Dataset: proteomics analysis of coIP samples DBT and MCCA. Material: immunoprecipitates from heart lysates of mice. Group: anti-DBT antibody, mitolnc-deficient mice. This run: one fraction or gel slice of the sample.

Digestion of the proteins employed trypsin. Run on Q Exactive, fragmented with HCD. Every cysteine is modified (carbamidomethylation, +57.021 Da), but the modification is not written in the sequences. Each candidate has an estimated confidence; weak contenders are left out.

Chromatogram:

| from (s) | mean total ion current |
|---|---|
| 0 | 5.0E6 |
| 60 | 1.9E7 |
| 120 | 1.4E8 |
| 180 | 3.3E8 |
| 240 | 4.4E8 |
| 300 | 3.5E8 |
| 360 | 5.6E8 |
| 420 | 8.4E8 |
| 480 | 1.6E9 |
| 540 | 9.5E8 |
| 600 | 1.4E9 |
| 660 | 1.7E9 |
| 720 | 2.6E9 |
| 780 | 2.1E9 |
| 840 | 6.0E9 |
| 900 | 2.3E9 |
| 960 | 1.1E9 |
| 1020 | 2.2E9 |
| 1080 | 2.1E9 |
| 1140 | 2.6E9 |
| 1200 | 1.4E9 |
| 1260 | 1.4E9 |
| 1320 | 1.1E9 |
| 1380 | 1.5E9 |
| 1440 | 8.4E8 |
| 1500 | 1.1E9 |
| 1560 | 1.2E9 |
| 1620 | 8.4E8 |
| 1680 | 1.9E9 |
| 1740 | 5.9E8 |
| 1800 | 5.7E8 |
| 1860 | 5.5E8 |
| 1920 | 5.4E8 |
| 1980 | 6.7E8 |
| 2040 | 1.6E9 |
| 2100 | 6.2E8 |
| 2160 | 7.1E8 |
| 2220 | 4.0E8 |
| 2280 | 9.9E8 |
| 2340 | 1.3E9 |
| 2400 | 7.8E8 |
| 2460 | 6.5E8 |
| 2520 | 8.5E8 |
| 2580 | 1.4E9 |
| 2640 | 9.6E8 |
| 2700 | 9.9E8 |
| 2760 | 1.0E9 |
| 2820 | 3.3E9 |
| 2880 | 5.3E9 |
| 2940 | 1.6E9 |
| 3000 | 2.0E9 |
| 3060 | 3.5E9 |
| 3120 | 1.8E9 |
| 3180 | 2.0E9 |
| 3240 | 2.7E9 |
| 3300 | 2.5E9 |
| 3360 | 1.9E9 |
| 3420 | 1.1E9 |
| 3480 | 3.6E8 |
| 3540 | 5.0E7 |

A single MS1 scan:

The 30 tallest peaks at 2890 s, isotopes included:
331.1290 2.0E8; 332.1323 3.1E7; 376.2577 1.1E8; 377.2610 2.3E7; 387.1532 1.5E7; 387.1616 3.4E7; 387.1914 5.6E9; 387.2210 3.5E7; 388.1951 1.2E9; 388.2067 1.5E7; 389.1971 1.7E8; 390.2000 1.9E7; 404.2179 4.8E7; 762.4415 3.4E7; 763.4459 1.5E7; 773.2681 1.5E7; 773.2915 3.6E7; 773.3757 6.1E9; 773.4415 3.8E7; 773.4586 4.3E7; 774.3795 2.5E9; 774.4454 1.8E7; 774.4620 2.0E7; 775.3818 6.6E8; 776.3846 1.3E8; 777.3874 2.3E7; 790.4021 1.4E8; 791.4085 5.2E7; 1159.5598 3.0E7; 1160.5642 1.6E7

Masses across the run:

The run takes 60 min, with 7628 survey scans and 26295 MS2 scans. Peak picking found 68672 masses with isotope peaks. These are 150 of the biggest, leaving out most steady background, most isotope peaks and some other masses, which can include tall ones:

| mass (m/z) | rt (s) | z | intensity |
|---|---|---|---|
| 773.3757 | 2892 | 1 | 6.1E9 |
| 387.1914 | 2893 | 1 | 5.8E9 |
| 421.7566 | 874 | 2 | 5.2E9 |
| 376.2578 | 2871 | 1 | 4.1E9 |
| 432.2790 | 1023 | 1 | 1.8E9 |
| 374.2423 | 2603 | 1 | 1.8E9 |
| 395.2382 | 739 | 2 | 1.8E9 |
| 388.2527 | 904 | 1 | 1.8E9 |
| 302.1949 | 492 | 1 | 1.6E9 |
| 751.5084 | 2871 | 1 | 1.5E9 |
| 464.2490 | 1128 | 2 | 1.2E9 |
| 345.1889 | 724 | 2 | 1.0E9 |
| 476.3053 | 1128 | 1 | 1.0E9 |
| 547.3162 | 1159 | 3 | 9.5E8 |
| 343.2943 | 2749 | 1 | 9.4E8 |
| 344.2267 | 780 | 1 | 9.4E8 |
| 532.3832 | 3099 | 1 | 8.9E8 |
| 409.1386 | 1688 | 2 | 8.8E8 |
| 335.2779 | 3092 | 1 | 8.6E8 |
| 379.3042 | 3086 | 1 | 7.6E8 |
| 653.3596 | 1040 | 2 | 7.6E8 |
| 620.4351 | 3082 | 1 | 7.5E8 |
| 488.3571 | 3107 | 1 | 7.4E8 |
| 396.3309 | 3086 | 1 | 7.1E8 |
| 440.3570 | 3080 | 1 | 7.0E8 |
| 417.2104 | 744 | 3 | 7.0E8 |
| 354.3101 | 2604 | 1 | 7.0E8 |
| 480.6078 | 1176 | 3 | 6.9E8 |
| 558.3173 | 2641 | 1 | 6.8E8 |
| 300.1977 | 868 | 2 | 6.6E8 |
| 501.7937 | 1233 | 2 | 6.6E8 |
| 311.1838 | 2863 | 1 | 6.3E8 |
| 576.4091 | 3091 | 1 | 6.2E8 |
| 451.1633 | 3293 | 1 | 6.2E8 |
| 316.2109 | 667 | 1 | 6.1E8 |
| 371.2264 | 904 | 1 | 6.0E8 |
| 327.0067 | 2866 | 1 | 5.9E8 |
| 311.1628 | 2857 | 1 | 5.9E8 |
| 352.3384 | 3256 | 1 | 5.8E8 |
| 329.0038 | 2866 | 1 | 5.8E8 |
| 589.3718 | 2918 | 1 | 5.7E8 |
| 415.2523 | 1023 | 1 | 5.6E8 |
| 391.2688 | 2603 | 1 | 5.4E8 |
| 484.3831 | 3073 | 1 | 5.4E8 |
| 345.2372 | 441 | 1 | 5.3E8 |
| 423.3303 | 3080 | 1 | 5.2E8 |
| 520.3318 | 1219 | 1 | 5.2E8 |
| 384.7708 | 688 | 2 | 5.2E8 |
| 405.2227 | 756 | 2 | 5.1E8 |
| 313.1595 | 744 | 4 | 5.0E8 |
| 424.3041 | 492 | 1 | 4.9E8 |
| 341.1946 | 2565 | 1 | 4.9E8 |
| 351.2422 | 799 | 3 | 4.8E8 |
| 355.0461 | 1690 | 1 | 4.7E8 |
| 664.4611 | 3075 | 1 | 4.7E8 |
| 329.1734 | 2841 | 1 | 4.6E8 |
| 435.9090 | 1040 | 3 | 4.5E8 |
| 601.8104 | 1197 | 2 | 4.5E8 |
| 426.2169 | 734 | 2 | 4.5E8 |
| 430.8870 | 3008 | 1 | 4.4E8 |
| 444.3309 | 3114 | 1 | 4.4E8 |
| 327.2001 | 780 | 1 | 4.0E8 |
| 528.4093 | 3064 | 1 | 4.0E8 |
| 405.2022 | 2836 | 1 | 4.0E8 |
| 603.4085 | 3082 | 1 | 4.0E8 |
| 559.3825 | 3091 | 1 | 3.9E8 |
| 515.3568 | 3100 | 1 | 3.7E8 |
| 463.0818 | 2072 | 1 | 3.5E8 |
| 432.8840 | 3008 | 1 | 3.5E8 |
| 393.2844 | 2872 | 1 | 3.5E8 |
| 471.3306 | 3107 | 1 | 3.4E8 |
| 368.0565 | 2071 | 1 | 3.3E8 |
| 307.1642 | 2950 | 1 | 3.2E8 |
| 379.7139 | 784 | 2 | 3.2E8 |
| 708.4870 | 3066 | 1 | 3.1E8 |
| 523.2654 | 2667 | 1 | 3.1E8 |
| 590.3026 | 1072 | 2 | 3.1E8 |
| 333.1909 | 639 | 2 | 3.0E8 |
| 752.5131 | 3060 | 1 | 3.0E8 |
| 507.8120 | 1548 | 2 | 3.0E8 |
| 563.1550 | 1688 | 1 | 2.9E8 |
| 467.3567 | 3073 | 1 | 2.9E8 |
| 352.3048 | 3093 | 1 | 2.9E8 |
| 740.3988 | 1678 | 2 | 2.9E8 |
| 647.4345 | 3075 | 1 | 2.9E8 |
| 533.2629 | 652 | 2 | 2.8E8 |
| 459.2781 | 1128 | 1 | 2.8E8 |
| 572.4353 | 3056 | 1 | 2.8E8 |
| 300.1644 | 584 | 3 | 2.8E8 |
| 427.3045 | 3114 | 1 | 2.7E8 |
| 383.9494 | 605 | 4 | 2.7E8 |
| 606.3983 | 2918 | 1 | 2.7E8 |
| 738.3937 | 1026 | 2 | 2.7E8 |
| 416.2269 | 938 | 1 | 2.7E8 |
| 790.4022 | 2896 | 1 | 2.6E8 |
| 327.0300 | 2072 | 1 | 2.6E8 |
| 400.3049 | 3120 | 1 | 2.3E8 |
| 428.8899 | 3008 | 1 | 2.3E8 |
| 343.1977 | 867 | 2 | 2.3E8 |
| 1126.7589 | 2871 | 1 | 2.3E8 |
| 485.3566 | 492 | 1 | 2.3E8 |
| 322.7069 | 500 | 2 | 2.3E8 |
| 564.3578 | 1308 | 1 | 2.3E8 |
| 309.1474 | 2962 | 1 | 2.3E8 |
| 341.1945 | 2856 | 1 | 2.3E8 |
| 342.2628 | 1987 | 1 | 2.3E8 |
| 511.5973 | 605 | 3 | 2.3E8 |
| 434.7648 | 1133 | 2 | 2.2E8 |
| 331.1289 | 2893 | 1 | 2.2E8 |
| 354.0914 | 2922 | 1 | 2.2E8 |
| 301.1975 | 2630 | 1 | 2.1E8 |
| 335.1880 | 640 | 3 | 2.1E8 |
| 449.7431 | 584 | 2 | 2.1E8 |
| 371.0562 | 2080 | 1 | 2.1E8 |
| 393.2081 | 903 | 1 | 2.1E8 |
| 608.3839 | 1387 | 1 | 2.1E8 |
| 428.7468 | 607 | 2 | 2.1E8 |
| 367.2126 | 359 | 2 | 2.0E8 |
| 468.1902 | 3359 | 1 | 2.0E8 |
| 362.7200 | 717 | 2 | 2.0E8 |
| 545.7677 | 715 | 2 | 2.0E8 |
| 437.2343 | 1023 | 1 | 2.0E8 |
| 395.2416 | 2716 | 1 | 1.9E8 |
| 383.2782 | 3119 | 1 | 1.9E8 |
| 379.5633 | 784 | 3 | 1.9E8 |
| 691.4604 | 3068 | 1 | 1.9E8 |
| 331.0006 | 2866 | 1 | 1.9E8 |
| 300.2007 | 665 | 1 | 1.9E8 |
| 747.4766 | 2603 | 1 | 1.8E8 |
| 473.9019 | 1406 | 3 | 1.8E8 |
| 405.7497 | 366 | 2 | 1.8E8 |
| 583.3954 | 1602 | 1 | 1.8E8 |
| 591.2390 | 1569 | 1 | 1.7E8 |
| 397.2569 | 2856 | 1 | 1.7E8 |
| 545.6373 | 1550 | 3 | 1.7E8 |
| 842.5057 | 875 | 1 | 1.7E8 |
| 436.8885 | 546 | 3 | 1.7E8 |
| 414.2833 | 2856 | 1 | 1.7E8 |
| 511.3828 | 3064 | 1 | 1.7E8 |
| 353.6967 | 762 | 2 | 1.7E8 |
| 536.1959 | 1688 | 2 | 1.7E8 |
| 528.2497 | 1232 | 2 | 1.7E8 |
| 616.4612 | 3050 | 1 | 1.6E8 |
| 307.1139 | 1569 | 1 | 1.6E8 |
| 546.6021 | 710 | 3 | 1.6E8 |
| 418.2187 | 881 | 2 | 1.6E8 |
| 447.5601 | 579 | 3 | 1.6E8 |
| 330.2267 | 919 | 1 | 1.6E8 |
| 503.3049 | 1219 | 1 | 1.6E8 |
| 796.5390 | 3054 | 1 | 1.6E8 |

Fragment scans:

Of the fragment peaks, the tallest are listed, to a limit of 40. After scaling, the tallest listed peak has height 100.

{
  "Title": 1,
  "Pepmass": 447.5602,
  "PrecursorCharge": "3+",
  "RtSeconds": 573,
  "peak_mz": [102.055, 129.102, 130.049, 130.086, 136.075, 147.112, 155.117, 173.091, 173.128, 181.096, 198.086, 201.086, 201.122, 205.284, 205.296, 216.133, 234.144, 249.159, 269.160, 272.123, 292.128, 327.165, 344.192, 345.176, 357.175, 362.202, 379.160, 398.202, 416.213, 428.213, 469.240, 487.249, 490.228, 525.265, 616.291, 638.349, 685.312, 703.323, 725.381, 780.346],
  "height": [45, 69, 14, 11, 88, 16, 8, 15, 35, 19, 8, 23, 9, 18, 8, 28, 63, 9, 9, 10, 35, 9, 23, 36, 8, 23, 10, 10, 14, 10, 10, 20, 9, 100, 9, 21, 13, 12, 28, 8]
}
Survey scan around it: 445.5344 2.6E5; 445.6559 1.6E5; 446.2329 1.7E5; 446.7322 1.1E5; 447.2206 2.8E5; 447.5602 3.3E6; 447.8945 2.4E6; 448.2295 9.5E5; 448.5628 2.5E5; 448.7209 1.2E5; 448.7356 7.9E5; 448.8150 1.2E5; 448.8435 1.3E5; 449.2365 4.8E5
Fragment ions:
mz,ion
525.265,y4
136.075,imm(Y)
129.102,y1-H2O
234.144,y2
102.055,imm(E)
345.176,y3-NH3
173.128,SL-CO internal
292.128,YQ internal
725.381,y6
216.133,b2
344.192,y3-H2O
201.086,AE internal
362.202,y3
638.349,y5
487.249,b5
147.112,y1
173.091,y3-NH3^2+
416.213,b4
685.312,b7-H2O
703.323,b7
130.086,y1-NH3
398.202,b4-H2O
469.240,b5-H2O
379.160,YQS internal
272.123,AEA internal
201.122,SL internal
269.160,b3-H2O
616.291,b6
Likeliest peptide: SKAEAESLYQSK 99%
From: Keratin, type II cytoskeletal 1 (KRT1, P04264, Homo sapiens) (or a close relative), a common contaminant

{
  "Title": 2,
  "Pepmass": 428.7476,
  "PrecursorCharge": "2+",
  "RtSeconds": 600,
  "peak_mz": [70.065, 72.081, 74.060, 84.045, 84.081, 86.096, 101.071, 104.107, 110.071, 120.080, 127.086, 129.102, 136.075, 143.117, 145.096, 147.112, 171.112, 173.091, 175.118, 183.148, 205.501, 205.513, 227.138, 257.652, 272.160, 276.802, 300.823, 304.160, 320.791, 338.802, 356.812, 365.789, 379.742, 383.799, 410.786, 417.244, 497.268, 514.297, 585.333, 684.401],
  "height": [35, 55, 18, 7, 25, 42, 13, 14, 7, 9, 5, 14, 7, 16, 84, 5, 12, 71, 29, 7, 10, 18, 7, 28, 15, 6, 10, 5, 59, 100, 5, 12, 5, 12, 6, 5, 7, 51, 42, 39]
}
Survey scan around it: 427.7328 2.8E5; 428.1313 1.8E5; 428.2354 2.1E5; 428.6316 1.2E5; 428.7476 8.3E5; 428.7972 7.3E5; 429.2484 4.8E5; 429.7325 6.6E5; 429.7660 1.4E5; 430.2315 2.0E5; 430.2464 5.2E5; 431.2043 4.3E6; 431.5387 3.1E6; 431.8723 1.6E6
Fragment ions:
mz,ion
145.096,a2
173.091,b2
72.081,imm(V)
514.297,y4
86.096,imm(L/I)
585.333,y5
684.401,y6
70.065,imm(P)
175.118,y1
257.652,y4^2+
74.060,a1
143.117,AV-CO internal
272.160,b3
171.112,AV internal
497.268,y4-NH3
84.045,imm(E-H2O)
304.160,y2
417.244,y3
Likeliest peptide: TAVAPIER 99%
From: ADP/ATP translocase 1 (Slc25a4, P48962) (or a close relative)

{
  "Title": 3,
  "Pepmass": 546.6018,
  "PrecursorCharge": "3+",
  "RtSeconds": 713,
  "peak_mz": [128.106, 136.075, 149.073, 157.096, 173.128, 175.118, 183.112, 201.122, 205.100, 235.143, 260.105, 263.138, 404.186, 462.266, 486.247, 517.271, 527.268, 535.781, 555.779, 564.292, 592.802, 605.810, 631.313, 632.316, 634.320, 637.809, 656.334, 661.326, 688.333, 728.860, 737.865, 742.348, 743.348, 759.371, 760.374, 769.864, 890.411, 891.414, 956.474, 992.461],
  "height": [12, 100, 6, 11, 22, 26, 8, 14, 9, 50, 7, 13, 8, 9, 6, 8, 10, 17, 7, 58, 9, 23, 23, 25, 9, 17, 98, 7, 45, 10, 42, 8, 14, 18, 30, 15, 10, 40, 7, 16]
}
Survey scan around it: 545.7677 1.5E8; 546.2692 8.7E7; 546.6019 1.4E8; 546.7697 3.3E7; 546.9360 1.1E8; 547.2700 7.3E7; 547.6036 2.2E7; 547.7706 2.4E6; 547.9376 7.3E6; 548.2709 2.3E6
Fragment ions:
mz,ion
136.075,imm(Y)
656.334,y12-CH4SO^2+
564.292,y10^2+
235.143,a2
688.333,y12^2+
737.865,y13-CH4SO^2+
175.118,y1
605.810,y11-CH4SO^2+
173.128,LS-CO internal
535.781,y9^2+
637.809,y11^2+
769.864,y13^2+
201.122,LS internal
263.138,b2
527.268,y9-NH3^2+
462.266,y4
183.112,LS-H2O internal
555.779,y10-NH3^2+
956.474,y8-NH3
Likeliest peptide: VYTM[+15.9949]GPPREELSSR 99%

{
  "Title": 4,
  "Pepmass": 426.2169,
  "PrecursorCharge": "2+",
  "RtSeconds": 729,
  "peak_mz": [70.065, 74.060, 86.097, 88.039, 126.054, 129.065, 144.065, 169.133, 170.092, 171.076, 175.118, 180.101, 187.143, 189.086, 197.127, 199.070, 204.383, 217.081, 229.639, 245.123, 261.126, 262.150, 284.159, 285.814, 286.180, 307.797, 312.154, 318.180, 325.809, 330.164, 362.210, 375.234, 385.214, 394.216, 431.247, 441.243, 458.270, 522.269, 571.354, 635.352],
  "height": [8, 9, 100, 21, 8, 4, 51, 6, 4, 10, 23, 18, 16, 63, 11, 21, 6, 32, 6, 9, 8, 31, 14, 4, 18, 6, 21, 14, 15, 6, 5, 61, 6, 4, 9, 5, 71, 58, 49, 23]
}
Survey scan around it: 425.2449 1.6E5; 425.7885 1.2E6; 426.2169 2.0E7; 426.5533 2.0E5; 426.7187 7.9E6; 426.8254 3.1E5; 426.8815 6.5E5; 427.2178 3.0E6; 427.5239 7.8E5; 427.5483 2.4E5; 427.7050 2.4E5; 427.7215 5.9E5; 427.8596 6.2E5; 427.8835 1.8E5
Fragment ions:
mz,ion
86.097,imm(L/I)
458.270,y4-CH4SO
189.086,a2
375.234,y3
522.269,y4
571.354,y5-CH4SO
217.081,b2
262.150,y2
635.352,y5
175.118,y1
312.154,b3-H2O
199.070,b2-H2O
88.039,a1
286.180,y5-CH4SO^2+
318.180,y5^2+
245.123,y2-NH3
74.060,imm(T)
261.126,LM[+15.9949] internal
330.164,b3
394.216,p-CH4SO^2+
Likeliest peptide: DTLM[+15.9949]ISR 99%

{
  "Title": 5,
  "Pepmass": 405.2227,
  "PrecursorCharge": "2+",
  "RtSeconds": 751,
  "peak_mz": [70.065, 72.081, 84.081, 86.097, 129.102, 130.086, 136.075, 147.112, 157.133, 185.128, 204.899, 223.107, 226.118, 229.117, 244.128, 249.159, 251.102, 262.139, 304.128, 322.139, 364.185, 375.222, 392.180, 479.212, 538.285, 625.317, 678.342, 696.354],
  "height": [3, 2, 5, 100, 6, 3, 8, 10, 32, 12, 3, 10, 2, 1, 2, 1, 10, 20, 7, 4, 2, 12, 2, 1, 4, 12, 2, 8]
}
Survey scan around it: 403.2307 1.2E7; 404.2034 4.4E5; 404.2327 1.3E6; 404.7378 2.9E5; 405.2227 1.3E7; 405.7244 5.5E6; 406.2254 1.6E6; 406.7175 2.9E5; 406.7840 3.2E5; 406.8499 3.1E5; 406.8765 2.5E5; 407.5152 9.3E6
Fragment ions:
mz,ion
86.097,imm(L/I)
157.133,a2
262.139,y2
375.222,y3
625.317,y5
185.128,b2
223.107,SY-CO internal
147.112,y1
251.102,SY internal
696.354,y6
136.075,imm(Y)
304.128,ASY-H2O internal
129.102,y1-H2O
84.081,imm(K-NH3)
322.139,ASY internal
538.285,y4
130.086,y1-NH3
244.128,y2-H2O
392.180,YLD internal
678.342,y6-H2O
364.185,SYL internal
479.212,SYLD internal
229.117,LD internal
Likeliest peptide: LASYLDK 99%
From: Keratin, type I cytoskeletal 10 (KRT10, P13645, Homo sapiens) (or a close relative), a common contaminant

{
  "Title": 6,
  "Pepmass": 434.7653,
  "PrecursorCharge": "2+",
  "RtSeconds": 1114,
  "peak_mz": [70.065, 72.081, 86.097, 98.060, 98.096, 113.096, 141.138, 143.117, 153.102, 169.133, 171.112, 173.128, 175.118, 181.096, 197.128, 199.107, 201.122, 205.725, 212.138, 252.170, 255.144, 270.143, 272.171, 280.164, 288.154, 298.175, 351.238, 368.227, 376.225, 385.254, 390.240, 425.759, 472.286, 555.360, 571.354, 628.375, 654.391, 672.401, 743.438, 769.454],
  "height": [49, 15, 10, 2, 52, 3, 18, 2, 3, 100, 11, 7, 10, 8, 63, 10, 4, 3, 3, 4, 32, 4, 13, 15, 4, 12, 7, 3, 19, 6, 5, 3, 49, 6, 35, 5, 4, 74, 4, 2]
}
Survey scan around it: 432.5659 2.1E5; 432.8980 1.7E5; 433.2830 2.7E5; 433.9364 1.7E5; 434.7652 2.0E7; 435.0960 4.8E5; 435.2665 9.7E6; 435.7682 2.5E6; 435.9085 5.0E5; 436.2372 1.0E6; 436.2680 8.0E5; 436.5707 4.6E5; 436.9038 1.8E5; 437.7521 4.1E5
Fragment ions:
mz,ion
169.133,a2
672.401,y6
197.128,b2
98.096,a1
472.286,y4
70.065,imm(P)
571.354,y5
255.144,y2-NH3
280.164,b3-H2O
72.081,imm(V)
272.171,y2
298.175,b3
175.118,y1
86.097,imm(L/I)
173.128,TV-CO internal
385.254,y3
201.122,TV internal
288.154,TVS internal
654.391,y6-H2O
743.438,y7
270.143,TVS-H2O internal
425.759,p-H2O^2+
368.227,y3-NH3
Likeliest peptide: [+26.0157]-VATVSLPR 80%
From: Trypsin (P00761, Sus scrofa), a common contaminant, if the peptide is right

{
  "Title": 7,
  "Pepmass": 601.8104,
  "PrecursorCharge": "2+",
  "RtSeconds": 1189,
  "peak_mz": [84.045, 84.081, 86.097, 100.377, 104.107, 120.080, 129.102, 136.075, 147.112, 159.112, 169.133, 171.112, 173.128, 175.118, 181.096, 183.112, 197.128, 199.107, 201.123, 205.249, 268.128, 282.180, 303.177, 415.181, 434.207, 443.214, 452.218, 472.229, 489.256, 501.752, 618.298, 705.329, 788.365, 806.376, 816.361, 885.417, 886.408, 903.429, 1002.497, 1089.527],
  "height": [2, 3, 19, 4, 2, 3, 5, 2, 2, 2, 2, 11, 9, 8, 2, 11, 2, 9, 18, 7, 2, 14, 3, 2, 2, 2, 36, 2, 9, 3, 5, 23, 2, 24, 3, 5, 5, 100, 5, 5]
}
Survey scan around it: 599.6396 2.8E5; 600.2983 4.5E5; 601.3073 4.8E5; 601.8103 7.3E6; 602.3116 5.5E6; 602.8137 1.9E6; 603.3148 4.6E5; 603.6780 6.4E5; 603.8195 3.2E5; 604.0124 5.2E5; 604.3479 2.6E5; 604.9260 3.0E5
Fragment ions:
mz,ion
903.429,y7
452.218,y7^2+
806.376,y6
705.329,y5
86.097,imm(L/I)
201.123,b2
282.180,b3-H2O
183.112,b2-H2O
171.112,PT-CO internal
173.128,a2
489.256,y3
199.107,PT internal
175.118,y1
885.417,y7-H2O
886.408,y7-NH3
1089.527,y9
618.298,y4
1002.497,y8
501.752,y8^2+
303.177,y2
788.365,y6-H2O
181.096,PT-H2O internal
415.181,PTSE internal
197.128,VP internal
472.229,y3-NH3
169.133,VP-CO internal
443.214,y7-H2O^2+
84.045,imm(E-H2O)
Likeliest peptide: LSVPTSEWQR 99%

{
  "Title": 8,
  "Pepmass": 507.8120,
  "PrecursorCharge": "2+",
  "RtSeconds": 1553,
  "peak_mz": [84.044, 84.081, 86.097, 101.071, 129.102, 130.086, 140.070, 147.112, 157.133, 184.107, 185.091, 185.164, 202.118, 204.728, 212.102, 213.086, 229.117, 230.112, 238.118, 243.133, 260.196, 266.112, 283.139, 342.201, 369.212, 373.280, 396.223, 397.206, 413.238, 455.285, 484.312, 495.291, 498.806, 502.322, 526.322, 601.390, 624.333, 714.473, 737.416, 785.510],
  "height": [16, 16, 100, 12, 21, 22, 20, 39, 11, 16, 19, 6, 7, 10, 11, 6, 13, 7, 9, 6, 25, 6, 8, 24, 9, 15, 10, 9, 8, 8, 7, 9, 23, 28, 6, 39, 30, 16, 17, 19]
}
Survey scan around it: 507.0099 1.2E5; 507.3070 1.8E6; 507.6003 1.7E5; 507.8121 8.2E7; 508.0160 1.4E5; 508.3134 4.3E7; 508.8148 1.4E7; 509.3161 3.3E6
Fragment ions:
mz,ion
86.097,imm(L/I)
601.390,y5
147.112,y1
624.333,b6-H2O
502.322,y4
260.196,y2
342.201,LVE internal
498.806,p-H2O^2+
130.086,y1-NH3
129.102,y1-H2O
785.510,y7
737.416,b7-H2O
84.044,imm(E-H2O)
714.473,y6
84.081,imm(K-NH3)
373.280,y3
229.117,VE internal
101.071,a1
212.102,b2-H2O
396.223,b4-H2O
495.291,b5-H2O
397.206,b4-NH3
283.139,b3-H2O
413.238,ALVE internal
455.285,LVEL internal
202.118,a2
230.112,b2
484.312,y4-H2O
243.133,EL internal
213.086,b2-NH3
Likeliest peptide: QTALVELLK 99%
From: Albumin (ALB, P02769, Bos taurus), a common contaminant

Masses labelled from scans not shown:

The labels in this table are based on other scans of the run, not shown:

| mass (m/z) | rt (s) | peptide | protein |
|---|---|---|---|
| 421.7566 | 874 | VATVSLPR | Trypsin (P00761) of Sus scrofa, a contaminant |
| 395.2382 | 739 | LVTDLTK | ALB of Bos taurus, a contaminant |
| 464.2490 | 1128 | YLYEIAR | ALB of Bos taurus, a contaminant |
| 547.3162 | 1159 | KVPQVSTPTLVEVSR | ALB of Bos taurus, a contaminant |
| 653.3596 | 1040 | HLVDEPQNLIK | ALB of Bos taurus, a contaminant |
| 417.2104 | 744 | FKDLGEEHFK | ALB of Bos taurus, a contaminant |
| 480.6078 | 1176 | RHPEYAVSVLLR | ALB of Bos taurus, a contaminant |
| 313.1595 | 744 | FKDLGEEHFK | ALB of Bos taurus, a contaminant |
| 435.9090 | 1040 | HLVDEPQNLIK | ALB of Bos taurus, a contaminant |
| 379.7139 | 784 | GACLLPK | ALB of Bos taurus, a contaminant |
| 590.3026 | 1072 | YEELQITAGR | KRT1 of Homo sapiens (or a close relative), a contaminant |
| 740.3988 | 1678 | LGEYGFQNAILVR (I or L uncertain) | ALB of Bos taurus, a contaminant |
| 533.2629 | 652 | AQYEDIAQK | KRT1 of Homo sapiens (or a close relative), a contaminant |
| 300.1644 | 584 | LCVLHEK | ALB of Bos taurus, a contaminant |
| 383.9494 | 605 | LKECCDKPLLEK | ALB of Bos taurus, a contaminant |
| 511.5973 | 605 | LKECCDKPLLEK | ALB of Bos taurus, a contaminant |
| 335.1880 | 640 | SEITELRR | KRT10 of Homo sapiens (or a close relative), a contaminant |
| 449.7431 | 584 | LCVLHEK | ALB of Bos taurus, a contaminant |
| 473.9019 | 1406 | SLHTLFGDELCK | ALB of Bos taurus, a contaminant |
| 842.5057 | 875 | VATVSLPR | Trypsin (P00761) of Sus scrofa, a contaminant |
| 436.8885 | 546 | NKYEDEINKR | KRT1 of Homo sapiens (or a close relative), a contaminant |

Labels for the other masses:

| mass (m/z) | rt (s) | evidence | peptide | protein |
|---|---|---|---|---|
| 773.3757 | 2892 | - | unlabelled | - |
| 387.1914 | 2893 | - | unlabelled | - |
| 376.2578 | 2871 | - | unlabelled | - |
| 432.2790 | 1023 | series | probably an ethoxylated polymer, one of a series with steps of C2H4O | - |
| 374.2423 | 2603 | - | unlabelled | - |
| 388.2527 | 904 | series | probably an ethoxylated polymer, one of a series with steps of C2H4O | - |
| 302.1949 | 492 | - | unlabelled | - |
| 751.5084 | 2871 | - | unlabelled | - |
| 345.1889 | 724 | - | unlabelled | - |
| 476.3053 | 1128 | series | probably an ethoxylated polymer, one of a series with steps of C2H4O | - |
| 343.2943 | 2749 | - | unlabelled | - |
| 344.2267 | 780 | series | probably an ethoxylated polymer, one of a series with steps of C2H4O | - |
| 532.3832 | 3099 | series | probably an ethoxylated polymer, one of a series with steps of C2H4O | - |
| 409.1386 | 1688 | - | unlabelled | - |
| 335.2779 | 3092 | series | probably an ethoxylated polymer, one of a series with steps of C2H4O | - |
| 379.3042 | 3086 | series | probably an ethoxylated polymer, one of a series with steps of C2H4O | - |
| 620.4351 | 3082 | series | probably an ethoxylated polymer, one of a series with steps of C2H4O | - |
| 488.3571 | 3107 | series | probably an ethoxylated polymer, one of a series with steps of C2H4O | - |
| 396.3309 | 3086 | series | probably an ethoxylated polymer, one of a series with steps of C2H4O | - |
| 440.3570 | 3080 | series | probably an ethoxylated polymer, one of a series with steps of C2H4O | - |
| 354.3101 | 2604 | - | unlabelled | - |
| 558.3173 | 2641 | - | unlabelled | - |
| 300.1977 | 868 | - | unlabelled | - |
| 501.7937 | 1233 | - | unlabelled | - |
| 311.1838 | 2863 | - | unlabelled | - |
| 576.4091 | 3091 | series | probably an ethoxylated polymer, one of a series with steps of C2H4O | - |
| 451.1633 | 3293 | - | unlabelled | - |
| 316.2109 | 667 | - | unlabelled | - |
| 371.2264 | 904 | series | probably an ethoxylated polymer, one of a series with steps of C2H4O | - |
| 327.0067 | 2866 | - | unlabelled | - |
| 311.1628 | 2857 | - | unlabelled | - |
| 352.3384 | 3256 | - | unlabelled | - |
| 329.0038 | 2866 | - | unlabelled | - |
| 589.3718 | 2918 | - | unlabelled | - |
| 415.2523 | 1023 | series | probably an ethoxylated polymer, one of a series with steps of C2H4O | - |
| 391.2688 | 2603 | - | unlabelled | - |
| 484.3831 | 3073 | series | probably an ethoxylated polymer, one of a series with steps of C2H4O | - |
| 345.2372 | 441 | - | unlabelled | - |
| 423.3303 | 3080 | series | probably an ethoxylated polymer, one of a series with steps of C2H4O | - |
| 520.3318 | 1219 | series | probably an ethoxylated polymer, one of a series with steps of C2H4O | - |
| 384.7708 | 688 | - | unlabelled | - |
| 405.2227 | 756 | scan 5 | LASYLDK | KRT10 of Homo sapiens (or a close relative), a contaminant |
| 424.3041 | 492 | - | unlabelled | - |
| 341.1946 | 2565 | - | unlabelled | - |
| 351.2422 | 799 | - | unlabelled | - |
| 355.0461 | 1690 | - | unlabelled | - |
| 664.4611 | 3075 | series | probably an ethoxylated polymer, one of a series with steps of C2H4O | - |
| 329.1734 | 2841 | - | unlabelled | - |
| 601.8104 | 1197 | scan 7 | LSVPTSEWQR | - |
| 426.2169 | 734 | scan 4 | DTLM[+15.9949]ISR | - |
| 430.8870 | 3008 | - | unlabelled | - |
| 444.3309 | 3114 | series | probably an ethoxylated polymer, one of a series with steps of C2H4O | - |
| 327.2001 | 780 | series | probably an ethoxylated polymer, one of a series with steps of C2H4O | - |
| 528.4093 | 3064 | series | probably an ethoxylated polymer, one of a series with steps of C2H4O | - |
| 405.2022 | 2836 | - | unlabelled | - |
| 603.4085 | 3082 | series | probably an ethoxylated polymer, one of a series with steps of C2H4O | - |
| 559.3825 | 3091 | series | probably an ethoxylated polymer, one of a series with steps of C2H4O | - |
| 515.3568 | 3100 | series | probably an ethoxylated polymer, one of a series with steps of C2H4O | - |
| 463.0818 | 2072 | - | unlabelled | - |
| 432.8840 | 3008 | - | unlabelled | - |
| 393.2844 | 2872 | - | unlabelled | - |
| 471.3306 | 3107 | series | probably an ethoxylated polymer, one of a series with steps of C2H4O | - |
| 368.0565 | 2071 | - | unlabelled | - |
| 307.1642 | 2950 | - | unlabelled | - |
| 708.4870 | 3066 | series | probably an ethoxylated polymer, one of a series with steps of C2H4O | - |
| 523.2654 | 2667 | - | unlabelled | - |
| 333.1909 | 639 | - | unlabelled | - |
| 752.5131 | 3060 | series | probably an ethoxylated polymer, one of a series with steps of C2H4O | - |
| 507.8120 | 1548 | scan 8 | QTALVELLK | ALB of Bos taurus, a contaminant |
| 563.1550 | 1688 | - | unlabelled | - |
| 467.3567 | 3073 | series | probably an ethoxylated polymer, one of a series with steps of C2H4O | - |
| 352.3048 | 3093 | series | probably an ethoxylated polymer, one of a series with steps of C2H4O | - |
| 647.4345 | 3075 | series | probably an ethoxylated polymer, one of a series with steps of C2H4O | - |
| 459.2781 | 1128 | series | probably an ethoxylated polymer, one of a series with steps of C2H4O | - |
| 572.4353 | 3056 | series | probably an ethoxylated polymer, one of a series with steps of C2H4O | - |
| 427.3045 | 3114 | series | probably an ethoxylated polymer, one of a series with steps of C2H4O | - |
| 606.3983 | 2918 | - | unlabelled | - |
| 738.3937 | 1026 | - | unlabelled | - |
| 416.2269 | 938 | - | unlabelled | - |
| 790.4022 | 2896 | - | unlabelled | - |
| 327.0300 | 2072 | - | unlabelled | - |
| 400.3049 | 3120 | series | probably an ethoxylated polymer, one of a series with steps of C2H4O | - |
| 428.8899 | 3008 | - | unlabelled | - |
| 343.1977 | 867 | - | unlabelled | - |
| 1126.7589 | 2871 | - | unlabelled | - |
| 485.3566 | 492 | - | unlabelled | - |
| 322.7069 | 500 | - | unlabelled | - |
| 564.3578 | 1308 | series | probably an ethoxylated polymer, one of a series with steps of C2H4O | - |
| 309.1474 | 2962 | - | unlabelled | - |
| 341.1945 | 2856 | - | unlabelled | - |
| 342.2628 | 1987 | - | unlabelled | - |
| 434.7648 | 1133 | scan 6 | [+26.0157]-VATVSLPR (uncertain) | Trypsin (P00761) of Sus scrofa, a contaminant, if the peptide is right |
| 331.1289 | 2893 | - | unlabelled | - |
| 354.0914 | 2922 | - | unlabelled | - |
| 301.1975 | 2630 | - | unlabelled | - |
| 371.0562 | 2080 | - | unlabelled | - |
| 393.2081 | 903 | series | probably an ethoxylated polymer, one of a series with steps of C2H4O | - |
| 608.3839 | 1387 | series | probably an ethoxylated polymer, one of a series with steps of C2H4O | - |
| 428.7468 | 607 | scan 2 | TAVAPIER | Slc25a4 (or a close relative) |
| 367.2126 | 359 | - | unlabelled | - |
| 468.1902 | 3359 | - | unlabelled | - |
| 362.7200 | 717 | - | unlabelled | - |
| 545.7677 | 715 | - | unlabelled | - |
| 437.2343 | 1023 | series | probably an ethoxylated polymer, one of a series with steps of C2H4O | - |
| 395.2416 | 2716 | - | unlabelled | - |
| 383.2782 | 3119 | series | probably an ethoxylated polymer, one of a series with steps of C2H4O | - |
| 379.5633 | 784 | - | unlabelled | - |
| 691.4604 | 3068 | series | probably an ethoxylated polymer, one of a series with steps of C2H4O | - |
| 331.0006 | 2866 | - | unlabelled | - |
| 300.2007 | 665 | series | probably an ethoxylated polymer, one of a series with steps of C2H4O | - |
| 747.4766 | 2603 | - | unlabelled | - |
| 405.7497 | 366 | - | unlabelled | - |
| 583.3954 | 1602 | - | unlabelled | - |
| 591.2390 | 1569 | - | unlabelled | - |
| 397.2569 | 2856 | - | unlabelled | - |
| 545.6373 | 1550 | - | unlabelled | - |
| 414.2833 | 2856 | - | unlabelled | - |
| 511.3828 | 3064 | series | probably an ethoxylated polymer, one of a series with steps of C2H4O | - |
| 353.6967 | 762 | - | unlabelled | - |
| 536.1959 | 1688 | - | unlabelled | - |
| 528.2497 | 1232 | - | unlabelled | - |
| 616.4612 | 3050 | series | probably an ethoxylated polymer, one of a series with steps of C2H4O | - |
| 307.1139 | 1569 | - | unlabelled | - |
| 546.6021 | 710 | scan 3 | VYTM[+15.9949]GPPREELSSR | - |
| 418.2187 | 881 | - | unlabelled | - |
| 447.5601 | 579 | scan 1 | SKAEAESLYQSK | KRT1 of Homo sapiens (or a close relative), a contaminant |
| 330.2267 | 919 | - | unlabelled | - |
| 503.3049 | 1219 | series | probably an ethoxylated polymer, one of a series with steps of C2H4O | - |
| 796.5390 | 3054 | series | probably an ethoxylated polymer, one of a series with steps of C2H4O | - |

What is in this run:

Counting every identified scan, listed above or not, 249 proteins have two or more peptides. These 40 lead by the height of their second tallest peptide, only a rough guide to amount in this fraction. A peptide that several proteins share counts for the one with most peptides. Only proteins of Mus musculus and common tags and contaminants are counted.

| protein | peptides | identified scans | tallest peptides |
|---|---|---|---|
| Albumin (ALB, P02769, Bos taurus), a common contaminant | 83 | 488 | 1.8E9 1.2E9 1.2E9 |
| Keratin, type II cytoskeletal 1 (KRT1, P04264, Homo sapiens), a common contaminant | 51 | 185 | 3.1E8 2.8E8 2.2E8 |
| Keratin, type I cytoskeletal 10 (KRT10, P13645, Homo sapiens), a common contaminant | 40 | 125 | 5.1E8 2.1E8 1.5E8 |
| ATP-dependent RNA helicase A (Dhx9, O70133) | 64 | 196 | 1.4E8 1.3E8 1.3E8 |
| ATP synthase F(1) complex subunit alpha, mitochondrial (Atp5f1a, Q03265) | 36 | 142 | 1.5E8 1.2E8 9.9E7 |
| ADP/ATP translocase 1 (Slc25a4, P48962) | 24 | 51 | 2.1E8 1.2E8 8.1E7 |
| Myosin-6 (Myh6, Q02566) | 124 | 334 | 1.4E8 1.1E8 9.7E7 |
| Lipoamide acyltransferase component of branched-chain alpha-keto acid dehydrogenase complex, mitochondrial (Dbt, P53395) | 28 | 106 | 1.2E8 1.1E8 1.0E8 |
| Glycogen debranching enzyme (Agl, F8VPN4) | 106 | 221 | 1.0E8 1.0E8 8.9E7 |
| Keratin, type I cytoskeletal 9 (KRT9, P35527, Homo sapiens), a common contaminant | 30 | 77 | 1.1E8 7.7E7 6.5E7 |
| Trypsin (P00761, Sus scrofa), a common contaminant | 6 | 72 | 5.2E9 7.1E7 8.4E6 |
| Sarcoplasmic/endoplasmic reticulum calcium ATPase 2 (Atp2a2, O55143) | 50 | 146 | 7.4E7 6.9E7 5.7E7 |
| Keratin, type I cytoskeletal 16 (KRT16, P08779, Homo sapiens), a common contaminant | 36 | 71 | 8.5E7 6.9E7 6.5E7 |
| Keratin, type II cytoskeletal 2 epidermal (KRT2, P35908, Homo sapiens), a common contaminant | 34 | 65 | 8.8E7 6.8E7 5.3E7 |
| ATP synthase F(1) complex catalytic subunit beta, mitochondrial (Atp5f1b, P56480) | 22 | 71 | 5.3E7 3.8E7 2.5E7 |
| Keratin, type II cytoskeletal 6A (KRT6A, P02538, Homo sapiens), a common contaminant | 21 | 33 | 4.9E7 3.5E7 3.4E7 |
| Keratin, type II cytoskeletal 5 (KRT5, P13647, Homo sapiens), a common contaminant | 30 | 42 | 5.7E7 3.0E7 2.7E7 |
| Isocitrate dehydrogenase [NADP], mitochondrial (Idh2, P54071) | 21 | 37 | 4.1E7 3.0E7 2.3E7 |
| Trifunctional enzyme subunit alpha, mitochondrial (Hadha, Q8BMS1) | 26 | 41 | 2.5E7 2.4E7 2.3E7 |
| Sarcalumenin (Srl, Q7TQ48) | 16 | 23 | 2.3E7 2.0E7 1.3E7 |
| Keratin, type I cytoskeletal 14 (KRT14, P02533, Homo sapiens), a common contaminant | 20 | 38 | 4.9E7 1.9E7 1.7E7 |
| Actin, alpha cardiac muscle 1 (Actc1, P68033) (or a close relative) | 11 | 21 | 3.5E7 1.9E7 1.3E7 |
| Myosin-binding protein C, cardiac-type (Mybpc3, O70468) | 49 | 74 | 2.3E7 1.8E7 1.8E7 |
| Heterogeneous nuclear ribonucleoprotein L (Hnrnpl, Q8R081) | 18 | 25 | 2.6E7 1.8E7 1.4E7 |
| Heterogeneous nuclear ribonucleoprotein U (Hnrnpu, Q8VEK3) | 19 | 25 | 1.9E7 1.7E7 7.9E6 |
| Collagen, type VI, alpha 3 (Col6a3, J3QQ16) | 72 | 95 | 2.0E7 1.6E7 1.4E7 |
| Keratin, type II cytoskeletal 6B (KRT6B, P04259, Homo sapiens), a common contaminant | 5 | 7 | 3.1E7 1.6E7 3.5E6 |
| Nidogen-1 (Nid1, P10493) | 28 | 39 | 2.2E7 1.5E7 9.7E6 |
| 3-ketoacyl-CoA thiolase, mitochondrial (Acaa2, Q8BWT1) | 20 | 30 | 1.7E7 1.5E7 1.4E7 |
| Albumin (ALB, P02768, Homo sapiens), a common contaminant | 9 | 14 | 1.7E7 1.5E7 1.4E7 |
| Collagen alpha-2(VI) chain (Col6a2, Q02788) | 14 | 16 | 1.3E7 1.3E7 1.2E7 |
| ATP synthase F(1) complex subunit gamma, mitochondrial (Atp5f1c, Q91VR2) | 10 | 14 | 1.4E7 1.3E7 8.8E6 |
| Stress-70 protein, mitochondrial (Hspa9, P38647) | 25 | 46 | 1.3E7 1.2E7 9.7E6 |
| Medium-chain specific acyl-CoA dehydrogenase, mitochondrial (Acadm, P45952) | 13 | 16 | 1.2E7 1.2E7 1.1E7 |
| Solute carrier family 25 member 3 (Slc25a3, Q8VEM8) | 11 | 12 | 3.5E7 1.2E7 1.1E7 |
| Myosin-9 (Myh9, Q8VDD5) | 50 | 68 | 2.0E7 1.1E7 8.5E6 |
| Myomesin-1 (Myom1, Q62234) | 48 | 57 | 1.1E7 1.1E7 1.0E7 |
| Laminin subunit beta-2 (Lamb2, Q61292) | 34 | 47 | 1.1E7 1.1E7 6.6E6 |
| ATP-dependent 6-phosphofructokinase, muscle type (Pfkm, P47857) | 18 | 28 | 1.7E7 1.1E7 9.3E6 |
| Collagen alpha-1(VI) chain (Col6a1, Q04857) | 13 | 18 | 1.4E7 1.1E7 7.0E6 |